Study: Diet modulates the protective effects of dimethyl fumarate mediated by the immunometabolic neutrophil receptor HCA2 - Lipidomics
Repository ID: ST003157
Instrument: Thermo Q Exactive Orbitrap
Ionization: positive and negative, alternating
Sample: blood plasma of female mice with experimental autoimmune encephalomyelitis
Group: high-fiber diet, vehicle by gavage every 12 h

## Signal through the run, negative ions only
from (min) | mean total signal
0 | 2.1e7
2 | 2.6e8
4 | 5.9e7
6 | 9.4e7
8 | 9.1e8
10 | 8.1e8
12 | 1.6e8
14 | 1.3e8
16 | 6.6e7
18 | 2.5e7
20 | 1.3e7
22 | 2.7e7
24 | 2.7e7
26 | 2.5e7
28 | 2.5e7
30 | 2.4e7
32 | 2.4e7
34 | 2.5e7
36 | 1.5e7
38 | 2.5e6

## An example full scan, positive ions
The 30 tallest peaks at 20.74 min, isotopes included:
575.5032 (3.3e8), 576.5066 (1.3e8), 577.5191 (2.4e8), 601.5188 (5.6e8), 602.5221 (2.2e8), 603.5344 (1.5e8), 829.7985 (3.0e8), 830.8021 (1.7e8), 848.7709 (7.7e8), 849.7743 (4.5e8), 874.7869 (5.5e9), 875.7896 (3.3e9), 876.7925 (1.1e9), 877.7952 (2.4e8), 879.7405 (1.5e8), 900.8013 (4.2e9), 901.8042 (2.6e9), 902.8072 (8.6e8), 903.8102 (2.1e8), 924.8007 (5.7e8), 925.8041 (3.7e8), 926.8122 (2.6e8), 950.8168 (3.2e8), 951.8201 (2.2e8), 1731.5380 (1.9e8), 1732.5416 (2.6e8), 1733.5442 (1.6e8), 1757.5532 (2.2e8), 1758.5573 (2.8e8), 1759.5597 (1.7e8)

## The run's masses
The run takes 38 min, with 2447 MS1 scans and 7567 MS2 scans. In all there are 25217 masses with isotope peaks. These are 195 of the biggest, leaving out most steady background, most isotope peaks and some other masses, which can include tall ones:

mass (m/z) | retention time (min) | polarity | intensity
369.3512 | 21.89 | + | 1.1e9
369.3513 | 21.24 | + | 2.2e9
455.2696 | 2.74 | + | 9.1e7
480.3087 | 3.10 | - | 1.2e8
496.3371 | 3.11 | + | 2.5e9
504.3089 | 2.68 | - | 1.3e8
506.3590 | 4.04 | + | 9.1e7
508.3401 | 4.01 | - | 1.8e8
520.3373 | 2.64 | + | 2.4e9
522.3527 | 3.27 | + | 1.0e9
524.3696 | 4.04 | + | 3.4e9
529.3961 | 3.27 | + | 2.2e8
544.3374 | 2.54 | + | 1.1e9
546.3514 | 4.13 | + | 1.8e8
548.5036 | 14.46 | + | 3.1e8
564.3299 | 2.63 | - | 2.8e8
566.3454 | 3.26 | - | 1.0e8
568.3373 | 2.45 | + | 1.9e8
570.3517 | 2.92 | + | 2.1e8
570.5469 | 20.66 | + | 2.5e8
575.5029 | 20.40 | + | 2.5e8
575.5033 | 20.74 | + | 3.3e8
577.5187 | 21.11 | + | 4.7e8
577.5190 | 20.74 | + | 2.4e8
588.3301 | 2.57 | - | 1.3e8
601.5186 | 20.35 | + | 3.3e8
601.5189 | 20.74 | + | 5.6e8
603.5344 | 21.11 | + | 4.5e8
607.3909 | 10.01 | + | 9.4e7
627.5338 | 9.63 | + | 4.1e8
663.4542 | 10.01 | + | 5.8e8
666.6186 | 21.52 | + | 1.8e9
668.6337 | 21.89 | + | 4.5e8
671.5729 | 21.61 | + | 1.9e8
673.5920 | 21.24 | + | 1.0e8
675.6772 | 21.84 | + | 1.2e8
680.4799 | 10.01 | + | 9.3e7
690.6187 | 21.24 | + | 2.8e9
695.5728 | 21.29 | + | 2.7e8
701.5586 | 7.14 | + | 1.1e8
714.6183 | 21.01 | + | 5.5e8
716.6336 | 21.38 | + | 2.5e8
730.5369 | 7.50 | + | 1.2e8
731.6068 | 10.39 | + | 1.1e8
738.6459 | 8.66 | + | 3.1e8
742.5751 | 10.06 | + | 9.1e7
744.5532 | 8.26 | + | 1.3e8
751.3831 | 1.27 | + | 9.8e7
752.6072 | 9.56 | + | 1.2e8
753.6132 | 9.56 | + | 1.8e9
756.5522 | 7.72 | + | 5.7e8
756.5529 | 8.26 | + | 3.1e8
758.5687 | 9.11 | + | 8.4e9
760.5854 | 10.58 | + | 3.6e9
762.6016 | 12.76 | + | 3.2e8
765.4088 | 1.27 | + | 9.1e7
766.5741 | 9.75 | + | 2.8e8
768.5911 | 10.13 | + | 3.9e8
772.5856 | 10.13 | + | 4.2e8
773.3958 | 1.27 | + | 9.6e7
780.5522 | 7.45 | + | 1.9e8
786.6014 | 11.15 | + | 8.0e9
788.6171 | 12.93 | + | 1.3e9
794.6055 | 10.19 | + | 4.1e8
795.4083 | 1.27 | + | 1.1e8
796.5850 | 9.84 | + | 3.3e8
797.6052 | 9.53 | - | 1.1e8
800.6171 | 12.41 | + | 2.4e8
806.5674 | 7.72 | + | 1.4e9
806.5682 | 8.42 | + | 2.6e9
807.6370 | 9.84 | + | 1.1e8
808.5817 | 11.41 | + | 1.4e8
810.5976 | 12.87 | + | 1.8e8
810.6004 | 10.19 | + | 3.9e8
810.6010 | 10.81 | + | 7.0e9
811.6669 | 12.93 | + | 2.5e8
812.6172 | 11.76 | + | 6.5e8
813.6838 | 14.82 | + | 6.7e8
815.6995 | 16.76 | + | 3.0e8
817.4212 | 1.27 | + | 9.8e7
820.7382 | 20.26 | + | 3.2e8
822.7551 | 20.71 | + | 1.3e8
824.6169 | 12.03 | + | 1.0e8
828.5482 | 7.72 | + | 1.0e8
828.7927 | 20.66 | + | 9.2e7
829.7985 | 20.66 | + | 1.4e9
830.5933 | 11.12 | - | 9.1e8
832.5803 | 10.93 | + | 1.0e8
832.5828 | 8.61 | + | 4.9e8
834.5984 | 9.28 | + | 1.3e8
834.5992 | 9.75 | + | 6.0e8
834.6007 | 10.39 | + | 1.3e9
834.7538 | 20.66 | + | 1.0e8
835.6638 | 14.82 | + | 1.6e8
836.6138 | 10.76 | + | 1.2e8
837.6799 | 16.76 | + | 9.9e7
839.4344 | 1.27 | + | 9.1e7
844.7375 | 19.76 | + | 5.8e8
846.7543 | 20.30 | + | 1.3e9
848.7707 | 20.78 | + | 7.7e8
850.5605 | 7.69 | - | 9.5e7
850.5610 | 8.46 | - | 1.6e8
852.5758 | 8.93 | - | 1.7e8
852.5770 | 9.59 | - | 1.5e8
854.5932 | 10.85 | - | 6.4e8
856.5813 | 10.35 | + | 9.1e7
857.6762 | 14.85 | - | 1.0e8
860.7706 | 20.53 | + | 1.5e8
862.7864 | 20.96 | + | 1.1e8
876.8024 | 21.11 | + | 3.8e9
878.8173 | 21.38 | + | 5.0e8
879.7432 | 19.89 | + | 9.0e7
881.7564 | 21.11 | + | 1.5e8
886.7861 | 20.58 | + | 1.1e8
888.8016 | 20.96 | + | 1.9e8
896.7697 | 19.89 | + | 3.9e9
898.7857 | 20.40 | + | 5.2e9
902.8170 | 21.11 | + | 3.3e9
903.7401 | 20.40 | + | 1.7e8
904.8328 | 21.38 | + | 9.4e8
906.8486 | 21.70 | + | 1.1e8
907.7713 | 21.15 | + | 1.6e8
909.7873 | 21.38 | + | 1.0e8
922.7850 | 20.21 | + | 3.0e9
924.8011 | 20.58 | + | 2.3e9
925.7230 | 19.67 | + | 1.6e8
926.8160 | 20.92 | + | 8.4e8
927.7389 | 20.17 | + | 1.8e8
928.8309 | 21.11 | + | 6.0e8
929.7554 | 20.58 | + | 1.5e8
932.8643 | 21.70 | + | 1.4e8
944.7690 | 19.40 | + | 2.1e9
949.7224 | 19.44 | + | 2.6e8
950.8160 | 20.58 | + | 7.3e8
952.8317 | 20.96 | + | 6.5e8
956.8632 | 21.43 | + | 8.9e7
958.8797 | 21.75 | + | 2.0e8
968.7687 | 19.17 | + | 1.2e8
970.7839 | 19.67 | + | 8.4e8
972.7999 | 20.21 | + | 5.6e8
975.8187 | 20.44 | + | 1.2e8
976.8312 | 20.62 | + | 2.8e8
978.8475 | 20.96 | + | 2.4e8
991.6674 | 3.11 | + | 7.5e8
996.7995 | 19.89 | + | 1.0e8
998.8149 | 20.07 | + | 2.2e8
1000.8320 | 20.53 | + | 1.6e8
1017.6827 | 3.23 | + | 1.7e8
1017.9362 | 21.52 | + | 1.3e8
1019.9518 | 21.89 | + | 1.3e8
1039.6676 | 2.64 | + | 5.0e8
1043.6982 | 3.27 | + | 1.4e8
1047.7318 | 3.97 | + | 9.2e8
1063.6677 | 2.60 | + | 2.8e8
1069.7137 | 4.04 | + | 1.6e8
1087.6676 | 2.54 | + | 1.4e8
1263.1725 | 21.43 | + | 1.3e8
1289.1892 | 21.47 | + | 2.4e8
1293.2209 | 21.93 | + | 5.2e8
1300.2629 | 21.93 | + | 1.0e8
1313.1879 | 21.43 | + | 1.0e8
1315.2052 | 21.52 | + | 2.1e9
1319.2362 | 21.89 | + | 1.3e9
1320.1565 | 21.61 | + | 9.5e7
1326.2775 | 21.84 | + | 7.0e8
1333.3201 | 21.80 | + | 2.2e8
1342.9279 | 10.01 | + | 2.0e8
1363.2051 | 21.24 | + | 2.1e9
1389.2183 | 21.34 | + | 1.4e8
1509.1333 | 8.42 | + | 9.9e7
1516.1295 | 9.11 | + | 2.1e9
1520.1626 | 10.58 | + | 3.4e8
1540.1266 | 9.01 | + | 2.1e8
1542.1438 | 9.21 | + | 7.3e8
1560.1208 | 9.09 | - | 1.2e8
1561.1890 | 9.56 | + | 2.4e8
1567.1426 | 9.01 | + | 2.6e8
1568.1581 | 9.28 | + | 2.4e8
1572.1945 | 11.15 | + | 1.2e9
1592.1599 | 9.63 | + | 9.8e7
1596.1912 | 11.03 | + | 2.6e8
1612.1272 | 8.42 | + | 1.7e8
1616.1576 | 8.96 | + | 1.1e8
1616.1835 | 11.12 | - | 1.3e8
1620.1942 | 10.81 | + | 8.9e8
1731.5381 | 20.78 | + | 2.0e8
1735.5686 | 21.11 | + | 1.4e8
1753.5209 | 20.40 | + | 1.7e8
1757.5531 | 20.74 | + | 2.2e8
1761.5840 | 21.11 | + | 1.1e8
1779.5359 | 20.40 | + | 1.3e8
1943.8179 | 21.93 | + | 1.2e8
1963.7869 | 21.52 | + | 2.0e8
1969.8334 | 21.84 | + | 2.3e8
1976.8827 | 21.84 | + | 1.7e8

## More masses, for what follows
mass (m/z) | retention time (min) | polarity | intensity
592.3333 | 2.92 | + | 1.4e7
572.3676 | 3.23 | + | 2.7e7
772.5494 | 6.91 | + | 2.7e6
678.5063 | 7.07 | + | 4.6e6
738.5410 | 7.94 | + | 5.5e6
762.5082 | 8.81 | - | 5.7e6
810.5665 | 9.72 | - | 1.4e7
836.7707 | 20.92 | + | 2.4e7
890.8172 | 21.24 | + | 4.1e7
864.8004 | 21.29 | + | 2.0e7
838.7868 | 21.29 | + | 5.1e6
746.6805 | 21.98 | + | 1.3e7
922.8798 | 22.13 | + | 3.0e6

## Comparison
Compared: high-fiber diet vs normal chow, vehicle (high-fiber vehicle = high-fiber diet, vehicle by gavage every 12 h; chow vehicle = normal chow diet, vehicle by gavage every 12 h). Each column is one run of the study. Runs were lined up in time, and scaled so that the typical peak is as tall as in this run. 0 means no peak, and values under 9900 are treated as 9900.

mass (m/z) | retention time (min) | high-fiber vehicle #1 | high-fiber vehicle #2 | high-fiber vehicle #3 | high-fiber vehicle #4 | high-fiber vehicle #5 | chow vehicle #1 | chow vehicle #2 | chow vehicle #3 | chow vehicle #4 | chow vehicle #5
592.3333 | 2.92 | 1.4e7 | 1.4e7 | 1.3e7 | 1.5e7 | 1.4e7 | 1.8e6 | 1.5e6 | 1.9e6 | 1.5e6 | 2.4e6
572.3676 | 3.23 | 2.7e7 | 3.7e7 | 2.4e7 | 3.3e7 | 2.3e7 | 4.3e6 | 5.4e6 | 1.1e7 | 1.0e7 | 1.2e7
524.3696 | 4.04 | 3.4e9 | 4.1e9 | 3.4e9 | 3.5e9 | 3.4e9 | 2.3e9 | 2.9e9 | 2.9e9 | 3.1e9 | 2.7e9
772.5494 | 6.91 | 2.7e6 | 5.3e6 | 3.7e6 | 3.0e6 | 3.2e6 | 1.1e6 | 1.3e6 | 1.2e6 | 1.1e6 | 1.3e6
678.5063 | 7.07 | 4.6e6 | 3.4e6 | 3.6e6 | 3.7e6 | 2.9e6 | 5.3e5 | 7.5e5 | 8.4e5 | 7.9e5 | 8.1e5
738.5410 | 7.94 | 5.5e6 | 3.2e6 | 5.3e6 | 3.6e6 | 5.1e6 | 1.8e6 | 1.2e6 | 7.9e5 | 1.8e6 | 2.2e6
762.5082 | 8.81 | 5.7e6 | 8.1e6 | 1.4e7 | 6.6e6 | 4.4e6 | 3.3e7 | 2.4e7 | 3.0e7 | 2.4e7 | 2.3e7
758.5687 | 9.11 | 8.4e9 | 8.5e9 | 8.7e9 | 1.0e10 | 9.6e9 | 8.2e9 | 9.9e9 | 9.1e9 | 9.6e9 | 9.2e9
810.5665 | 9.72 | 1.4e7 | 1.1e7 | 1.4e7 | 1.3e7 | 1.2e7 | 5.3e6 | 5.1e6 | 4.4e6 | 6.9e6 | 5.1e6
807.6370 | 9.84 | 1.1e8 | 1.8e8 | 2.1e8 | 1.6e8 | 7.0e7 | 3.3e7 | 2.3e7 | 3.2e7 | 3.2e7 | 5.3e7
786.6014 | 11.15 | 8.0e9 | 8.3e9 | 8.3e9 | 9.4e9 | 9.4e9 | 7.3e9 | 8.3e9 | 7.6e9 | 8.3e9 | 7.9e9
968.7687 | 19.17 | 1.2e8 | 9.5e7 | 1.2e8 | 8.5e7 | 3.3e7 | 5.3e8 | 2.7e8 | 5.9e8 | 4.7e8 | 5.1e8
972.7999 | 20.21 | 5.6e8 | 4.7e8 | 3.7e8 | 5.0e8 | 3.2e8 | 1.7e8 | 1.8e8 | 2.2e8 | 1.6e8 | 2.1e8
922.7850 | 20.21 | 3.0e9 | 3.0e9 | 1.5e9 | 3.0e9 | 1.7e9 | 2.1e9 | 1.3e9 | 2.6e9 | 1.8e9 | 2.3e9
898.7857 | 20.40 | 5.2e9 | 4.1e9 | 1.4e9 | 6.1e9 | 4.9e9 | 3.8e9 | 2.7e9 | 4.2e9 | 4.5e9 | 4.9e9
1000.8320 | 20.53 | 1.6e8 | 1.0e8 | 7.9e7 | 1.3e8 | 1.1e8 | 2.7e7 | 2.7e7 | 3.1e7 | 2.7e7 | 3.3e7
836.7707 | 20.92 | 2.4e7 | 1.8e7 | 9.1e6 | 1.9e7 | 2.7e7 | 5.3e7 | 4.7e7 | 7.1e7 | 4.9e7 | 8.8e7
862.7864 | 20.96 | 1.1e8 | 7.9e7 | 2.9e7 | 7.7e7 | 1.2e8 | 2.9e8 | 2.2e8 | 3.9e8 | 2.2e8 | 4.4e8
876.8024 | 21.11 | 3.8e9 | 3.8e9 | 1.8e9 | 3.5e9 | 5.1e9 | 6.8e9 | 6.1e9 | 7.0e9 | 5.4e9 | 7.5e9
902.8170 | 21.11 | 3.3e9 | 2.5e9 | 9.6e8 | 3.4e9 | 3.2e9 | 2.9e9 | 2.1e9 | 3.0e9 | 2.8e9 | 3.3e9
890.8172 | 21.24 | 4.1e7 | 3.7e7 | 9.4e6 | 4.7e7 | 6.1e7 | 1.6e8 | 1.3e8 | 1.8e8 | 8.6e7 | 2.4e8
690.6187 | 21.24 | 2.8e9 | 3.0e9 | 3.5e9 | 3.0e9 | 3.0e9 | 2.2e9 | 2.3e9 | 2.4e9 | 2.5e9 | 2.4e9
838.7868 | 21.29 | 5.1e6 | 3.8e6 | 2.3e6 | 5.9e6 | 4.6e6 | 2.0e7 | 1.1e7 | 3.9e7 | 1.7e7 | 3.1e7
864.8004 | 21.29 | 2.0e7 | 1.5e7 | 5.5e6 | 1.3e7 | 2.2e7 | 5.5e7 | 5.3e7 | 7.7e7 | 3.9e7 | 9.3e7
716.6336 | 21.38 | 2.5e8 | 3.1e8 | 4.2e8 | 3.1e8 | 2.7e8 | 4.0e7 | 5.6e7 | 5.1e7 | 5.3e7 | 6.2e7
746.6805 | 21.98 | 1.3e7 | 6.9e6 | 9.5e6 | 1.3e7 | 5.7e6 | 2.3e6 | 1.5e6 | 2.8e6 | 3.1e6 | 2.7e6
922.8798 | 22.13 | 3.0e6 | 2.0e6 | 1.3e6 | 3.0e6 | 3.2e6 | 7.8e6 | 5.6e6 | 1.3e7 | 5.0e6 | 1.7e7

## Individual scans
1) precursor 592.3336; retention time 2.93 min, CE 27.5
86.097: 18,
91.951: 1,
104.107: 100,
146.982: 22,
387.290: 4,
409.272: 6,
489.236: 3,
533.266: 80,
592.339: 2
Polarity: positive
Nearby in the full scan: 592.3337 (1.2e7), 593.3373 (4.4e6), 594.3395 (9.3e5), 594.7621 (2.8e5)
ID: A weak lead: LPC 22:5, C30H52NO7P, [M+Na]+. Confidence 0.57.
Fragment ions: 592.339: precursor; 533.266: C27H43NaO7P+; 146.982: C2H5NaO4P+; 104.107: C5H14NO+; 86.097: C5H12N+

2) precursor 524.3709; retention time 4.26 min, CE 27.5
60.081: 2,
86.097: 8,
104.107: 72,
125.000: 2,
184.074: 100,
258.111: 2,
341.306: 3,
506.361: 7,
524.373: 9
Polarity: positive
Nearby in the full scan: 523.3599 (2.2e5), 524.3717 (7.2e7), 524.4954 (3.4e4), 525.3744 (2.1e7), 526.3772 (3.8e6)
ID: Lipid: LPC 18:0 (C26H54NO7P, [M+H]+). The spectrum gives chain length, not branching or attachment site.
Fragment ions: 524.373: precursor; 506.361: C26H53NO6P+; 184.074: C5H15NO4P+; 104.107: C5H14NO+; 86.097: C5H12N+

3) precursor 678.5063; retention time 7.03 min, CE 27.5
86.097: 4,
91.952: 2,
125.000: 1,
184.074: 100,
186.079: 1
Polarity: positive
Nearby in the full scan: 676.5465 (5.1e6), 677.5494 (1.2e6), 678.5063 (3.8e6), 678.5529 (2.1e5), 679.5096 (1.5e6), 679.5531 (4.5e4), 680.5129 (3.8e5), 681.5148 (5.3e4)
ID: Fragments are those of a phosphatidylcholine. Mass fits PC 28:0, C36H72NO8P, as [M+H]+.
Fragment ions: 184.074: C5H15NO4P+

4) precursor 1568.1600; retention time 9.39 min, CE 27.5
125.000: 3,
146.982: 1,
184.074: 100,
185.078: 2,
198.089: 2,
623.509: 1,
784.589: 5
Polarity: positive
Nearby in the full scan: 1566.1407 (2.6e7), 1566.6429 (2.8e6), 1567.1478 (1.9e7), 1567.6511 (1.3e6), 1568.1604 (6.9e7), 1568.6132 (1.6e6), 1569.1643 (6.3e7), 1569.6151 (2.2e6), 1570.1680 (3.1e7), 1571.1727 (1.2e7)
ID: Likely the lipid PC 36:3 (C44H82NO8P, [2M+H]+). This ion alone may not settle the call. Confidence 0.82.
Fragment ions: 184.074: C5H15NO4P+

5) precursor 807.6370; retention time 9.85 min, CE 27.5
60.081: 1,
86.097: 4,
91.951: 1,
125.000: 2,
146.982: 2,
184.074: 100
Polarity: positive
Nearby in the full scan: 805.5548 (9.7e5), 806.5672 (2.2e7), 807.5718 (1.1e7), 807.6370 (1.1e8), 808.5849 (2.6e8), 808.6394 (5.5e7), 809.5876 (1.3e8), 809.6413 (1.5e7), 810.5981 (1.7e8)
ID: Likely the lipid SM 42:5;O2 (C47H87N2O6P, [M+H]+). This ion alone may not settle the call. Confidence 0.89.
Fragment ions: 184.074: C5H15NO4P+; 86.097: C5H12N+

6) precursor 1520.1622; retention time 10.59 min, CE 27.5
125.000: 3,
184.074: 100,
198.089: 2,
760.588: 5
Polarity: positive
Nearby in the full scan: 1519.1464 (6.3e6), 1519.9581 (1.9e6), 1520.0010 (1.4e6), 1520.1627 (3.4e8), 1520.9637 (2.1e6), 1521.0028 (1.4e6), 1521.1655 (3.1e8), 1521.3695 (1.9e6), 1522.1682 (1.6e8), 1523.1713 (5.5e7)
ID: Likely the lipid PC 34:1 (C42H82NO8P, [2M+H]+). This ion alone may not settle the call. Confidence 0.87.
Fragment ions: 184.074: C5H15NO4P+

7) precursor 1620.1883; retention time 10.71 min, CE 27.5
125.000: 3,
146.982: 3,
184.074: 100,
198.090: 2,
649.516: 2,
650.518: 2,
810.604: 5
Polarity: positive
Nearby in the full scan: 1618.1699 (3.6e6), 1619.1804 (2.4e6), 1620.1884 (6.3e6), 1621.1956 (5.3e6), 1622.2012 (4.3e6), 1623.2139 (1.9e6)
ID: Lipid PC 38:4 (C46H84NO8P, [2M+H]+); chains and positions are not fixed. This ion alone may not settle the call. Confidence 0.91.
Fragment ions: 184.074: C5H15NO4P+

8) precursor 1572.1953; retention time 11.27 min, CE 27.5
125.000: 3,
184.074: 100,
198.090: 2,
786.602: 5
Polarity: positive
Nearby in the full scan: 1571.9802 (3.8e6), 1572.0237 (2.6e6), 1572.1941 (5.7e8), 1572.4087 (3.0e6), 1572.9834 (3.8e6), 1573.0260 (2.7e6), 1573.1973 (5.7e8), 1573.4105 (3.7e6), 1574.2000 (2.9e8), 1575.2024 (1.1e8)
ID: Lipid PC 36:2 (C44H84NO8P, [2M+H]+); chains and positions are not fixed. This ion alone may not settle the call. Confidence 0.90.
Fragment ions: 184.074: C5H15NO4P+

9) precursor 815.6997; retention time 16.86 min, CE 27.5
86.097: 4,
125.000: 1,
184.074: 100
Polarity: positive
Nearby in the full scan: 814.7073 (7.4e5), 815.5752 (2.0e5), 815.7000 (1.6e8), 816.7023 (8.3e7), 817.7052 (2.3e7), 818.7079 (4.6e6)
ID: Lipid SM 42:1;O2 (C47H95N2O6P, [M+H]+); chains and positions are not fixed. Confidence 0.91.
Fragment ions: 184.074: C5H15NO4P+

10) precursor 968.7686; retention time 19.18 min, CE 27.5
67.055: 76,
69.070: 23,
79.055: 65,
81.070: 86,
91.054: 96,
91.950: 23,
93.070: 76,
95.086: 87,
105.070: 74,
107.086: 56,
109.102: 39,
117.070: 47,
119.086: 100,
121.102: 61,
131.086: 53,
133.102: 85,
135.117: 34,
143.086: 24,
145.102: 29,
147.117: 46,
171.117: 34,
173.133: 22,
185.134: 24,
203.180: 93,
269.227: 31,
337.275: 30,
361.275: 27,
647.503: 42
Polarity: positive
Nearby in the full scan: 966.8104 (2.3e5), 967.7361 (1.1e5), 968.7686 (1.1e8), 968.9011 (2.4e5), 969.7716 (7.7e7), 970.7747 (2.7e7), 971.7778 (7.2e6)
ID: triacylglycerol; TG 60:12; C63H98O6; [M+NH4]+.
Fragment ions: 647.503: C43H67O4+; 361.275: C23H37O3+; 337.275: C21H37O3+; 269.227: C20H29+; 203.180: C15H23+; 185.134: C14H17+; 173.133: C13H17+; 171.117: C13H15+; 147.117: C11H15+; 145.102: C11H13+; 143.086: C11H11+; 135.117: C10H15+; 133.102: C10H13+; 131.086: C10H11+; 121.102: C9H13+; 119.086: C9H11+; 117.070: C9H9+; 109.102: C8H13+; 107.086: C8H11+; 105.070: C8H9+; 95.086: C7H11+; 93.070: C7H9+; 91.054: C7H7+; 81.070: C6H9+; 79.055: C6H7+; 69.070: C5H9+; 67.055: C5H7+

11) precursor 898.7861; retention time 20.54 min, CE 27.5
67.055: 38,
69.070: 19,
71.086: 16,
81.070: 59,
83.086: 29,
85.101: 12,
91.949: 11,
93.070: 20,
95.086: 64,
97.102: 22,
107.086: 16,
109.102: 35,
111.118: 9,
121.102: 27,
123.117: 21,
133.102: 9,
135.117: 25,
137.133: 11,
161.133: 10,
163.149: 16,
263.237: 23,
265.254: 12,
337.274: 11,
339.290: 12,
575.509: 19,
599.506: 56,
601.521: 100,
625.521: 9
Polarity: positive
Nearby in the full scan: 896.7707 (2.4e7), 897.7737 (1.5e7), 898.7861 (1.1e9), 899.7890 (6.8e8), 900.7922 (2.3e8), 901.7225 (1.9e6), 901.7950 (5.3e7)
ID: triacylglycerol; TG 54:5; C57H100O6; [M+NH4]+.
Fragment ions: 625.521: C41H69O4+; 601.521: C39H69O4+; 599.506: C39H67O4+; 575.509: C37H67O4+; 339.290: C21H39O3+; 337.274: C21H37O3+; 265.254: C18H33O+; 263.237: C18H31O+; 163.149: C12H19+; 161.133: C12H17+; 137.133: C10H17+; 135.117: C10H15+; 133.102: C10H13+; 123.117: C9H15+; 121.102: C9H13+; 111.118: C8H15+; 109.102: C8H13+; 107.086: C8H11+; 97.102: C7H13+; 95.086: C7H11+; 93.070: C7H9+; 85.101: C6H13+; 83.086: C6H11+; 81.070: C6H9+; 71.086: C5H11+; 69.070: C5H9+; 67.055: C5H7+

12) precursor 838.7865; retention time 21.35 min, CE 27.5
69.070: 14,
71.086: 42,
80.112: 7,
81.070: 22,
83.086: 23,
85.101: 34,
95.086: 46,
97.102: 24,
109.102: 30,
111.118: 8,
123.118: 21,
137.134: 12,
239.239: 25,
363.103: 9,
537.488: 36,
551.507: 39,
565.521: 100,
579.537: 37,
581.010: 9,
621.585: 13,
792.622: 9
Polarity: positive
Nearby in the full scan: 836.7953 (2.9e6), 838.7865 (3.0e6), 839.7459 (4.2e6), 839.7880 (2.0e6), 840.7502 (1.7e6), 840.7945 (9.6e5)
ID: Lipid: TG 49:0 (C52H100O6, [M+NH4]+).
Fragment ions: 621.585: C40H77O4+; 579.537: C37H71O4+; 565.521: C36H69O4+; 551.507: C35H67O4+; 537.488: C34H65O4+; 239.239: C16H31O+; 137.134: C10H17+; 123.118: C9H15+; 111.118: C8H15+; 109.102: C8H13+; 97.102: C7H13+; 95.086: C7H11+; 85.101: C6H13+; 83.086: C6H11+; 81.070: C6H9+; 71.086: C5H11+; 69.070: C5H9+

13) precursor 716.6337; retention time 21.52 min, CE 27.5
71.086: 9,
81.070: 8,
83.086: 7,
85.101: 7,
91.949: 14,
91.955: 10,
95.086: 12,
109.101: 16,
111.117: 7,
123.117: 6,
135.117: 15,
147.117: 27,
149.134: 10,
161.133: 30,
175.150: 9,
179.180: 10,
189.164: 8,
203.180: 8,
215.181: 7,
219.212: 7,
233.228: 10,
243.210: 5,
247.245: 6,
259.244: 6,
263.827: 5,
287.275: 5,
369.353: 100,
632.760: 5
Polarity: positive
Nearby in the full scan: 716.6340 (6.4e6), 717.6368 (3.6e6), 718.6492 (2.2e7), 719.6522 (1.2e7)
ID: Level 3: CE 22:5 | C49H78O2 | [M+NH4]+.
Fragment ions: 369.353: C27H45+; 287.275: C21H35+; 259.244: C19H31+; 247.245: C18H31+; 243.210: C18H27+; 233.228: C17H29+; 219.212: C16H27+; 215.181: C16H23+; 203.180: C15H23+; 189.164: C14H21+; 179.180: C13H23+; 175.150: C13H19+; 161.133: C12H17+; 149.134: C11H17+; 147.117: C11H15+; 135.117: C10H15+; 123.117: C9H15+; 111.117: C8H15+; 109.101: C8H13+; 95.086: C7H11+; 85.101: C6H13+; 83.086: C6H11+; 81.070: C6H9+; 71.086: C5H11+

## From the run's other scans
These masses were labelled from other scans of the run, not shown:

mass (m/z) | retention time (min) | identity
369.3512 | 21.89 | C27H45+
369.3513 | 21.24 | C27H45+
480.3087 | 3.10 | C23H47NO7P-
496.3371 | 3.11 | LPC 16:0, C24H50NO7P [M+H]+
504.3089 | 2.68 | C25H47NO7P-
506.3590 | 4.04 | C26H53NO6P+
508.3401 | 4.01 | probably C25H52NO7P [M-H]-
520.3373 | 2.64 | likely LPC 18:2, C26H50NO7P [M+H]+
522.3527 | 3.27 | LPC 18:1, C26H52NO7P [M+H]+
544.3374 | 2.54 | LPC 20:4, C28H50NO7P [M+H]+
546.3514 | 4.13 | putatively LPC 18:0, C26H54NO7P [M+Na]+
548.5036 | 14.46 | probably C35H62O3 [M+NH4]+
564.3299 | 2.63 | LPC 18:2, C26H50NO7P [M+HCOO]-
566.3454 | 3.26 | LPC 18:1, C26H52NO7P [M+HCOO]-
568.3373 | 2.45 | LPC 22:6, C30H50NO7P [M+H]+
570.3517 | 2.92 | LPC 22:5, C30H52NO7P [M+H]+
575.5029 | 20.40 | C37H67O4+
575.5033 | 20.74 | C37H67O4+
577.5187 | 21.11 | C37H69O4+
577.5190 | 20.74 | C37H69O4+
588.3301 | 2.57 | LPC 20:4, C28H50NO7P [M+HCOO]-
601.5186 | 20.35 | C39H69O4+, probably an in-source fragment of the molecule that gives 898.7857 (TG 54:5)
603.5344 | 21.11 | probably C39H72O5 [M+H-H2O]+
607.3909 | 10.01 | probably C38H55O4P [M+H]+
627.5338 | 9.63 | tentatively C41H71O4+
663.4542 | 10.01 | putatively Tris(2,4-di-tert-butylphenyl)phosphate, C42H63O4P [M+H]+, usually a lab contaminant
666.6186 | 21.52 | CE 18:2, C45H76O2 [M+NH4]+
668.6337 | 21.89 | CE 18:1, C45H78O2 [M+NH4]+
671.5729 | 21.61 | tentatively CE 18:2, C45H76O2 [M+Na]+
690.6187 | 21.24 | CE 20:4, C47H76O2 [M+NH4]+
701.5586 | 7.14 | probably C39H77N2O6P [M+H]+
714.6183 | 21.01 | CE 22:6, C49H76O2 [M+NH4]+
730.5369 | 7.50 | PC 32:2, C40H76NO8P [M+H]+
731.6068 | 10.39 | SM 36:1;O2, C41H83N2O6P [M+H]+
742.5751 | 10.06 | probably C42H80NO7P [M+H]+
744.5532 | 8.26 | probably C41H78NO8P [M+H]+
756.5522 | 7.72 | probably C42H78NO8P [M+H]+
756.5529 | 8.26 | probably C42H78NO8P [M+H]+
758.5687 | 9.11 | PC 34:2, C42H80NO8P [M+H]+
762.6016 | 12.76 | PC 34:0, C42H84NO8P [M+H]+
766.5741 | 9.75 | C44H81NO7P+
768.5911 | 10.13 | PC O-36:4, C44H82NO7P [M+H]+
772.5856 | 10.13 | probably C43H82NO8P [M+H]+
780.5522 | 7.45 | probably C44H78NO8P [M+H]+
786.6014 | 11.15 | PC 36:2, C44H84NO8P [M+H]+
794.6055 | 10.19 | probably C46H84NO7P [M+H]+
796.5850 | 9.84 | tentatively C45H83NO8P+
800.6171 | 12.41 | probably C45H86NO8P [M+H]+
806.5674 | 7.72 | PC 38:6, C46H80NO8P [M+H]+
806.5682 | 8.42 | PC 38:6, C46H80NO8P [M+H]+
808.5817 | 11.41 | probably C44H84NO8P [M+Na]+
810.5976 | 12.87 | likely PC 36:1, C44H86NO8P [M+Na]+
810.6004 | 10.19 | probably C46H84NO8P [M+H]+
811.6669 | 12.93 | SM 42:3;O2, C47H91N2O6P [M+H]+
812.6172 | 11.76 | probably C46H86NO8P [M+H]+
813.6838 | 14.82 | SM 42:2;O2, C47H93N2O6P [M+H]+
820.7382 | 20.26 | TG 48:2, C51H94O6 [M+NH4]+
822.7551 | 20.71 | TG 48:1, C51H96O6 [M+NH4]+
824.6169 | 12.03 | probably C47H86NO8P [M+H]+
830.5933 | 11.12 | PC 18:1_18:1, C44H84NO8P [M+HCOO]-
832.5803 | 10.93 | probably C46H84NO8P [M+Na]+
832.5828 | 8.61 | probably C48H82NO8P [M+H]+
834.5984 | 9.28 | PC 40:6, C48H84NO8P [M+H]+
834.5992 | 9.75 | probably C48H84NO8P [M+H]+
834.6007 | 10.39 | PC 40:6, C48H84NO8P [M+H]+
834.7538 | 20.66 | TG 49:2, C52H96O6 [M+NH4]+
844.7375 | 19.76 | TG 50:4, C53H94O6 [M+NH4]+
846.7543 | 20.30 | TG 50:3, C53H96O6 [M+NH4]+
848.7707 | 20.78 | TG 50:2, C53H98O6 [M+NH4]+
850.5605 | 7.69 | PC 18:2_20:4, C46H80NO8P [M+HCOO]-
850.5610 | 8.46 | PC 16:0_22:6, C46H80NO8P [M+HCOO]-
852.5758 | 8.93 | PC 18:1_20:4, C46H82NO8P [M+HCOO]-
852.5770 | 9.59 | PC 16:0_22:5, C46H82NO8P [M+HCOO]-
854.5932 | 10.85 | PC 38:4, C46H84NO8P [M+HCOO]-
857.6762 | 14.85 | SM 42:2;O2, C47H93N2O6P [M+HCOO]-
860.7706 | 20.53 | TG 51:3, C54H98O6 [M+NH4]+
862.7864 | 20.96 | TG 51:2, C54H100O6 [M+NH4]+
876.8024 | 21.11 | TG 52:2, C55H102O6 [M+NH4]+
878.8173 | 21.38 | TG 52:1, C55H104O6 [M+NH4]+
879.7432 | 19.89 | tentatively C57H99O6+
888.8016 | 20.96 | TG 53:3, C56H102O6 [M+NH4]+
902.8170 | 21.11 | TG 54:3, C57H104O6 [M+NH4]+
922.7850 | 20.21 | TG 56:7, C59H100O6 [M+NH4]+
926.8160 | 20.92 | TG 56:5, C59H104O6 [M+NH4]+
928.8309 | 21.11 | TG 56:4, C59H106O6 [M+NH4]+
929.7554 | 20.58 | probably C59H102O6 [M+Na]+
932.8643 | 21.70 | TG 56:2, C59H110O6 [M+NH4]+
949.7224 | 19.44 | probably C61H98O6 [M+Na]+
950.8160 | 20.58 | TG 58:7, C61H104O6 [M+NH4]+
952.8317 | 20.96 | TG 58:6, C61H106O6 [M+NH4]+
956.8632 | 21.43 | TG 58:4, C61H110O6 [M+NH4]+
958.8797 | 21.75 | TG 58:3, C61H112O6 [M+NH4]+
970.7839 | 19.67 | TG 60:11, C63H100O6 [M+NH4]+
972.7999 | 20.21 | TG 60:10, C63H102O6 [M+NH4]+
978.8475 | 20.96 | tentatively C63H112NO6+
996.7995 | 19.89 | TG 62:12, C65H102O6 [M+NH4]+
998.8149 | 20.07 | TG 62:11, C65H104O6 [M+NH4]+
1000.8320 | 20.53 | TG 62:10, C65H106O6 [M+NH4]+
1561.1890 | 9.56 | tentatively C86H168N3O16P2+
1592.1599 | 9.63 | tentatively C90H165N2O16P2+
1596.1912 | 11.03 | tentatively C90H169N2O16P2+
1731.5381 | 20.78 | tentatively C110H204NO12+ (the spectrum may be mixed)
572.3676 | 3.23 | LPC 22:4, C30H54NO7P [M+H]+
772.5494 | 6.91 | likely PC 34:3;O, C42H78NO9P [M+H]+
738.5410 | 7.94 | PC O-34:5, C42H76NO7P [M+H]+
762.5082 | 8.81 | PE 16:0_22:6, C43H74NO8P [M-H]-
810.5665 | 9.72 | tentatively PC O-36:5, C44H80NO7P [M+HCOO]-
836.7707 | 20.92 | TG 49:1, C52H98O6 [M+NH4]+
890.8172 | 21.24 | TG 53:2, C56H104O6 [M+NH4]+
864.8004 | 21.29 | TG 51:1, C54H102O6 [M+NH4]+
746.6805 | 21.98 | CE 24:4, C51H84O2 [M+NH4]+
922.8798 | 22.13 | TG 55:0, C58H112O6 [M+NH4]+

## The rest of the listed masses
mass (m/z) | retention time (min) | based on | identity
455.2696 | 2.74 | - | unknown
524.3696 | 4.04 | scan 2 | LPC 18:0, C26H54NO7P [M+H]+
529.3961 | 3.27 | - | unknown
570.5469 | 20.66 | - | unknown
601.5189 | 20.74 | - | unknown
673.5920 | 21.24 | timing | probably [M+H]+ of the molecule that gives 690.6187 (CE 20:4)
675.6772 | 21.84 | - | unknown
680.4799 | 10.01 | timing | probably [M+NH4]+ of the molecule that gives 663.4542 (putatively Tris(2,4-di-tert-butylphenyl)phosphate), usually a lab contaminant
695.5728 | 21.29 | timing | probably [M+Na]+ of the molecule that gives 690.6187 (CE 20:4)
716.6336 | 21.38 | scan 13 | CE 22:5, C49H78O2 [M+NH4]+
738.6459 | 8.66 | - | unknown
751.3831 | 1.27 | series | probably an ethoxylated polymer, in a series with steps of C2H4O
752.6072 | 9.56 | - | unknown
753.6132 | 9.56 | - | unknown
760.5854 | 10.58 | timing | probably [M+H]+ of the molecule that gives 1520.1626 (likely PC 34:1)
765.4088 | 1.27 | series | probably an ethoxylated polymer, in a series with steps of C2H4O
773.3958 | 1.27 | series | probably an ethoxylated polymer, in a series with steps of C2H4O
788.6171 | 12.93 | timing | probably [M+H]+ of the molecule that gives 810.5976 (likely PC 36:1)
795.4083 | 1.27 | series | probably an ethoxylated polymer, in a series with steps of C2H4O
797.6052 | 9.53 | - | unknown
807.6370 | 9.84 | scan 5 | likely SM 42:5;O2, C47H87N2O6P [M+H]+
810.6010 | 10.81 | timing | probably [M+H]+ of the molecule that gives 1620.1942 (likely PC 38:4)
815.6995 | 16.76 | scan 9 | SM 42:1;O2, C47H95N2O6P [M+H]+
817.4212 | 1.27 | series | probably an ethoxylated polymer, in a series with steps of C2H4O
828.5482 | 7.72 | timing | probably [M+Na]+ of the molecule that gives 806.5674 (PC 38:6)
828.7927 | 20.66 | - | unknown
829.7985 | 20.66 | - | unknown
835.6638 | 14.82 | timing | probably [M+Na]+ of the molecule that gives 813.6838 (SM 42:2;O2)
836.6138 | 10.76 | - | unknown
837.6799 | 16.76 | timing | probably [M+Na]+ of the molecule that gives 815.6995 (SM 42:1;O2)
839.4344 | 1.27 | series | probably an ethoxylated polymer, in a series with steps of C2H4O
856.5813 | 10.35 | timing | probably [M+Na]+ of the molecule that gives 834.6007 (PC 40:6)
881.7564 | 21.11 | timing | probably [M+Na]+ of the molecule that gives 876.8024 (TG 52:2)
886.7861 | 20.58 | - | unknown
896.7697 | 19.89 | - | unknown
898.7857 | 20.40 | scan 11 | TG 54:5, C57H100O6 [M+NH4]+
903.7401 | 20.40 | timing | probably [M+Na]+ of the molecule that gives 898.7857 (TG 54:5)
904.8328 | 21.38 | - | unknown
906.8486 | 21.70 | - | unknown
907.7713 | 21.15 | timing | probably [M+Na]+ of the molecule that gives 902.8170 (TG 54:3)
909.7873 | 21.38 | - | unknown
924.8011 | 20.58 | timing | probably [M+NH4]+ of the molecule that gives 929.7554 (C59H102O6)
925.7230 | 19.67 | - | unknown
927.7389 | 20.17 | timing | probably [M+Na]+ of the molecule that gives 922.7850 (TG 56:7)
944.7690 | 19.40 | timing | probably [M+NH4]+ of the molecule that gives 949.7224 (C61H98O6)
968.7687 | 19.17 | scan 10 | TG 60:12, C63H98O6 [M+NH4]+
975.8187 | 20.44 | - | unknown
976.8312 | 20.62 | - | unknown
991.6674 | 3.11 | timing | probably [2M+H]+ of the molecule that gives 496.3371 (LPC 16:0)
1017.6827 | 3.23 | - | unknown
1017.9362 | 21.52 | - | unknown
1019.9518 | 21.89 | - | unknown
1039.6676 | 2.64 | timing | probably [2M+H]+ of the molecule that gives 520.3373 (likely LPC 18:2)
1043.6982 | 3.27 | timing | probably [2M+H]+ of the molecule that gives 522.3527 (LPC 18:1)
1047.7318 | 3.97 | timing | probably [2M+H]+ of the molecule that gives 524.3696 (LPC 18:0)
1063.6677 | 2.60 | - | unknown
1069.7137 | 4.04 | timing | probably [2M+Na]+ of the molecule that gives 524.3696 (LPC 18:0)
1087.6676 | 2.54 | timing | probably [2M+H]+ of the molecule that gives 544.3374 (LPC 20:4)
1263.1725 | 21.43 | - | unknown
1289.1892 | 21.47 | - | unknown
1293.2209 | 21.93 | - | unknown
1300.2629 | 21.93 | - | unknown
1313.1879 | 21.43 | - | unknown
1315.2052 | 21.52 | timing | probably [2M+NH4]+ of the molecule that gives 666.6186 (CE 18:2)
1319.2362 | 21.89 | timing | probably [2M+NH4]+ of the molecule that gives 668.6337 (CE 18:1)
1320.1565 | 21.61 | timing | probably [2M+Na]+ of the molecule that gives 671.5729 (tentatively CE 18:2)
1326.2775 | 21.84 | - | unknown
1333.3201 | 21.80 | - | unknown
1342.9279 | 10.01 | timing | probably [2M+NH4]+ of the molecule that gives 663.4542 (putatively Tris(2,4-di-tert-butylphenyl)phosphate), usually a lab contaminant
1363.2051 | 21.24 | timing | probably [2M+NH4]+ of the molecule that gives 690.6187 (CE 20:4)
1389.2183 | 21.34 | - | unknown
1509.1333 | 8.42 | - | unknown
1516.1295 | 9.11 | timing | probably [2M+H]+ of the molecule that gives 758.5687 (PC 34:2)
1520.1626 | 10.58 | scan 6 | likely PC 34:1, C42H82NO8P [2M+H]+
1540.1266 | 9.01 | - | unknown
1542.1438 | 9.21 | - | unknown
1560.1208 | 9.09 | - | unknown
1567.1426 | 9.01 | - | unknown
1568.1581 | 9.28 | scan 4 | likely PC 36:3, C44H82NO8P [2M+H]+
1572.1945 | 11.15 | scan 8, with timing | probably [2M+H]+ of the molecule that gives 786.6014 (PC 36:2)
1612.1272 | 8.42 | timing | probably [2M+H]+ of the molecule that gives 806.5682 (PC 38:6)
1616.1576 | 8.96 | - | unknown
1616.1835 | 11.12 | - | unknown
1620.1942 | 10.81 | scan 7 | likely PC 38:4, C46H84NO8P [2M+H]+
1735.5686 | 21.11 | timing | probably [2M+NH4]+ of the molecule that gives 876.8024 (TG 52:2)
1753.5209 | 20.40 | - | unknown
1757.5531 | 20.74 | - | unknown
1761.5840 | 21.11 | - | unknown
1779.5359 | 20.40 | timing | probably [2M+NH4]+ of the molecule that gives 898.7857 (TG 54:5)
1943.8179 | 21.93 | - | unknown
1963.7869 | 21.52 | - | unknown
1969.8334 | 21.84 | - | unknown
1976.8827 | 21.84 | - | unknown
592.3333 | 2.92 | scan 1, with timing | probably [M+Na]+ of the molecule that gives 570.3517 (LPC 22:5)
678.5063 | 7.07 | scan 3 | PC 28:0, C36H72NO8P [M+H]+
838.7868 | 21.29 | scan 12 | TG 49:0, C52H100O6 [M+NH4]+

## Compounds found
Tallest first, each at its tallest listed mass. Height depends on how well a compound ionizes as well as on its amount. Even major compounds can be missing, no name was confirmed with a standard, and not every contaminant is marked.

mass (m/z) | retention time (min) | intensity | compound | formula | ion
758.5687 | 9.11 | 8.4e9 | PC 34:2 | C42H80NO8P | [M+H]+
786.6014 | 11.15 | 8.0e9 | PC 36:2 | C44H84NO8P | [M+H]+
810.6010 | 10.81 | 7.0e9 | likely PC 38:4 | C46H84NO8P | probably [M+H]+
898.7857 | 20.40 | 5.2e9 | TG 54:5 | C57H100O6 | [M+NH4]+
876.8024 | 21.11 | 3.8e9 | TG 52:2 | C55H102O6 | [M+NH4]+
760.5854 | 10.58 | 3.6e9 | likely PC 34:1 | C42H82NO8P | probably [M+H]+
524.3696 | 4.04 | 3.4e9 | LPC 18:0 | C26H54NO7P | [M+H]+
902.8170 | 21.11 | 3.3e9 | TG 54:3 | C57H104O6 | [M+NH4]+
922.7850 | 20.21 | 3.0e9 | TG 56:7 | C59H100O6 | [M+NH4]+
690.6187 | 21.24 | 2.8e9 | CE 20:4 | C47H76O2 | [M+NH4]+
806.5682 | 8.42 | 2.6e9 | PC 38:6 | C46H80NO8P | [M+H]+
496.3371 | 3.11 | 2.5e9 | LPC 16:0 | C24H50NO7P | [M+H]+
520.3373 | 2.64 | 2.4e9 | likely LPC 18:2 | C26H50NO7P | [M+H]+
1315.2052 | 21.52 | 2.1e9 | CE 18:2 | C45H76O2 | probably [2M+NH4]+
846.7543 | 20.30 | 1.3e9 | TG 50:3 | C53H96O6 | [M+NH4]+
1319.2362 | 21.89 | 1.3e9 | CE 18:1 | C45H78O2 | probably [2M+NH4]+
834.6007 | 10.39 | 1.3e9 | PC 40:6 | C48H84NO8P | [M+H]+
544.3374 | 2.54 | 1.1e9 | LPC 20:4 | C28H50NO7P | [M+H]+
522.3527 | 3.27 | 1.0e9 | LPC 18:1 | C26H52NO7P | [M+H]+
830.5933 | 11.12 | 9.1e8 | PC 18:1_18:1 | C44H84NO8P | [M+HCOO]-
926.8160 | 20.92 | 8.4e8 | TG 56:5 | C59H104O6 | [M+NH4]+
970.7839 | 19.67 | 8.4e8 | TG 60:11 | C63H100O6 | [M+NH4]+
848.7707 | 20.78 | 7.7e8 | TG 50:2 | C53H98O6 | [M+NH4]+
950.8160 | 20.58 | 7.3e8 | TG 58:7 | C61H104O6 | [M+NH4]+
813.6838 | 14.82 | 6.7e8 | SM 42:2;O2 | C47H93N2O6P | [M+H]+
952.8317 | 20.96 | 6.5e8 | TG 58:6 | C61H106O6 | [M+NH4]+
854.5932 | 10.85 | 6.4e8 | PC 38:4 | C46H84NO8P | [M+HCOO]-
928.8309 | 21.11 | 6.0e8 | TG 56:4 | C59H106O6 | [M+NH4]+
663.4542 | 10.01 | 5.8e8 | putatively Tris(2,4-di-tert-butylphenyl)phosphate, usually a lab contaminant | C42H63O4P | [M+H]+
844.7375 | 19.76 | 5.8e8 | TG 50:4 | C53H94O6 | [M+NH4]+
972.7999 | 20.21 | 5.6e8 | TG 60:10 | C63H102O6 | [M+NH4]+
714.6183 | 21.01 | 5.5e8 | CE 22:6 | C49H76O2 | [M+NH4]+
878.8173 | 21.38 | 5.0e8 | TG 52:1 | C55H104O6 | [M+NH4]+
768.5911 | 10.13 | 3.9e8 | PC O-36:4 | C44H82NO7P | [M+H]+
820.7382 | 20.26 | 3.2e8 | TG 48:2 | C51H94O6 | [M+NH4]+
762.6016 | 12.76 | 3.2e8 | PC 34:0 | C42H84NO8P | [M+H]+
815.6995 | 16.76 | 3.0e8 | SM 42:1;O2 | C47H95N2O6P | [M+H]+
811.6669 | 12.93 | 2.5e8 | SM 42:3;O2 | C47H91N2O6P | [M+H]+
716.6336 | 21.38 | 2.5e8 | CE 22:5 | C49H78O2 | [M+NH4]+
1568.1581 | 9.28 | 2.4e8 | likely PC 36:3 | C44H82NO8P | [2M+H]+
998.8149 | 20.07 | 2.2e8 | TG 62:11 | C65H104O6 | [M+NH4]+

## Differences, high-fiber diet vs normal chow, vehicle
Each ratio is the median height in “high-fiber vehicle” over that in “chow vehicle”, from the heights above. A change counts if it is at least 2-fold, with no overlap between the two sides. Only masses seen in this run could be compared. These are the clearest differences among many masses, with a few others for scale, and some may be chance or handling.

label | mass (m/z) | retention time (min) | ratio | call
probably [M+Na]+ of the molecule that gives 570.3517 (LPC 22:5) | 592.3333 | 2.92 | 7.8 | up in high-fiber vehicle
CE 22:5, C49H78O2 [M+NH4]+ | 716.6336 | 21.38 | 5.8 | up in high-fiber vehicle
likely SM 42:5;O2, C47H87N2O6P [M+H]+ | 807.6370 | 9.84 | 5 | up in high-fiber vehicle
PC 28:0, C36H72NO8P [M+H]+ | 678.5063 | 7.07 | 4.6 | up in high-fiber vehicle
TG 62:10, C65H106O6 [M+NH4]+ | 1000.8320 | 20.53 | 4.1 | up in high-fiber vehicle
CE 24:4, C51H84O2 [M+NH4]+ | 746.6805 | 21.98 | 3.5 | up in high-fiber vehicle
PC O-34:5, C42H76NO7P [M+H]+ | 738.5410 | 7.94 | 2.8 | up in high-fiber vehicle
LPC 22:4, C30H54NO7P [M+H]+ | 572.3676 | 3.23 | 2.7 | up in high-fiber vehicle
likely PC 34:3;O, C42H78NO9P [M+H]+ | 772.5494 | 6.91 | 2.7 | up in high-fiber vehicle
TG 60:10, C63H102O6 [M+NH4]+ | 972.7999 | 20.21 | 2.6 | up in high-fiber vehicle
tentatively PC O-36:5, C44H80NO7P [M+HCOO]- | 810.5665 | 9.72 | 2.5 | up in high-fiber vehicle
TG 56:7, C59H100O6 [M+NH4]+ | 922.7850 | 20.21 | 1.4 | no clear difference
CE 20:4, C47H76O2 [M+NH4]+ | 690.6187 | 21.24 | 1.2 | no clear difference
LPC 18:0, C26H54NO7P [M+H]+ | 524.3696 | 4.04 | 1.2 | no clear difference
TG 54:5, C57H100O6 [M+NH4]+ | 898.7857 | 20.40 | 1.2 | no clear difference
TG 54:3, C57H104O6 [M+NH4]+ | 902.8170 | 21.11 | 1.1 | no clear difference
PC 36:2, C44H84NO8P [M+H]+ | 786.6014 | 11.15 | 1.1 | no clear difference
PC 34:2, C42H80NO8P [M+H]+ | 758.5687 | 9.11 | 0.95 | no clear difference
TG 52:2, C55H102O6 [M+NH4]+ | 876.8024 | 21.11 | 0.56 | no clear difference
TG 55:0, C58H112O6 [M+NH4]+ | 922.8798 | 22.13 | 0.38 | down in high-fiber vehicle
TG 49:1, C52H98O6 [M+NH4]+ | 836.7707 | 20.92 | 0.36 | down in high-fiber vehicle
PE 16:0_22:6, C43H74NO8P [M-H]- | 762.5082 | 8.81 | 0.28 | down in high-fiber vehicle
TG 51:1, C54H102O6 [M+NH4]+ | 864.8004 | 21.29 | 0.27 | down in high-fiber vehicle
TG 51:2, C54H100O6 [M+NH4]+ | 862.7864 | 20.96 | 0.27 | down in high-fiber vehicle
TG 53:2, C56H104O6 [M+NH4]+ | 890.8172 | 21.24 | 0.26 | down in high-fiber vehicle
TG 49:0, C52H100O6 [M+NH4]+ | 838.7868 | 21.29 | 0.23 | down in high-fiber vehicle
TG 60:12, C63H98O6 [M+NH4]+ | 968.7687 | 19.17 | 0.19 | down in high-fiber vehicle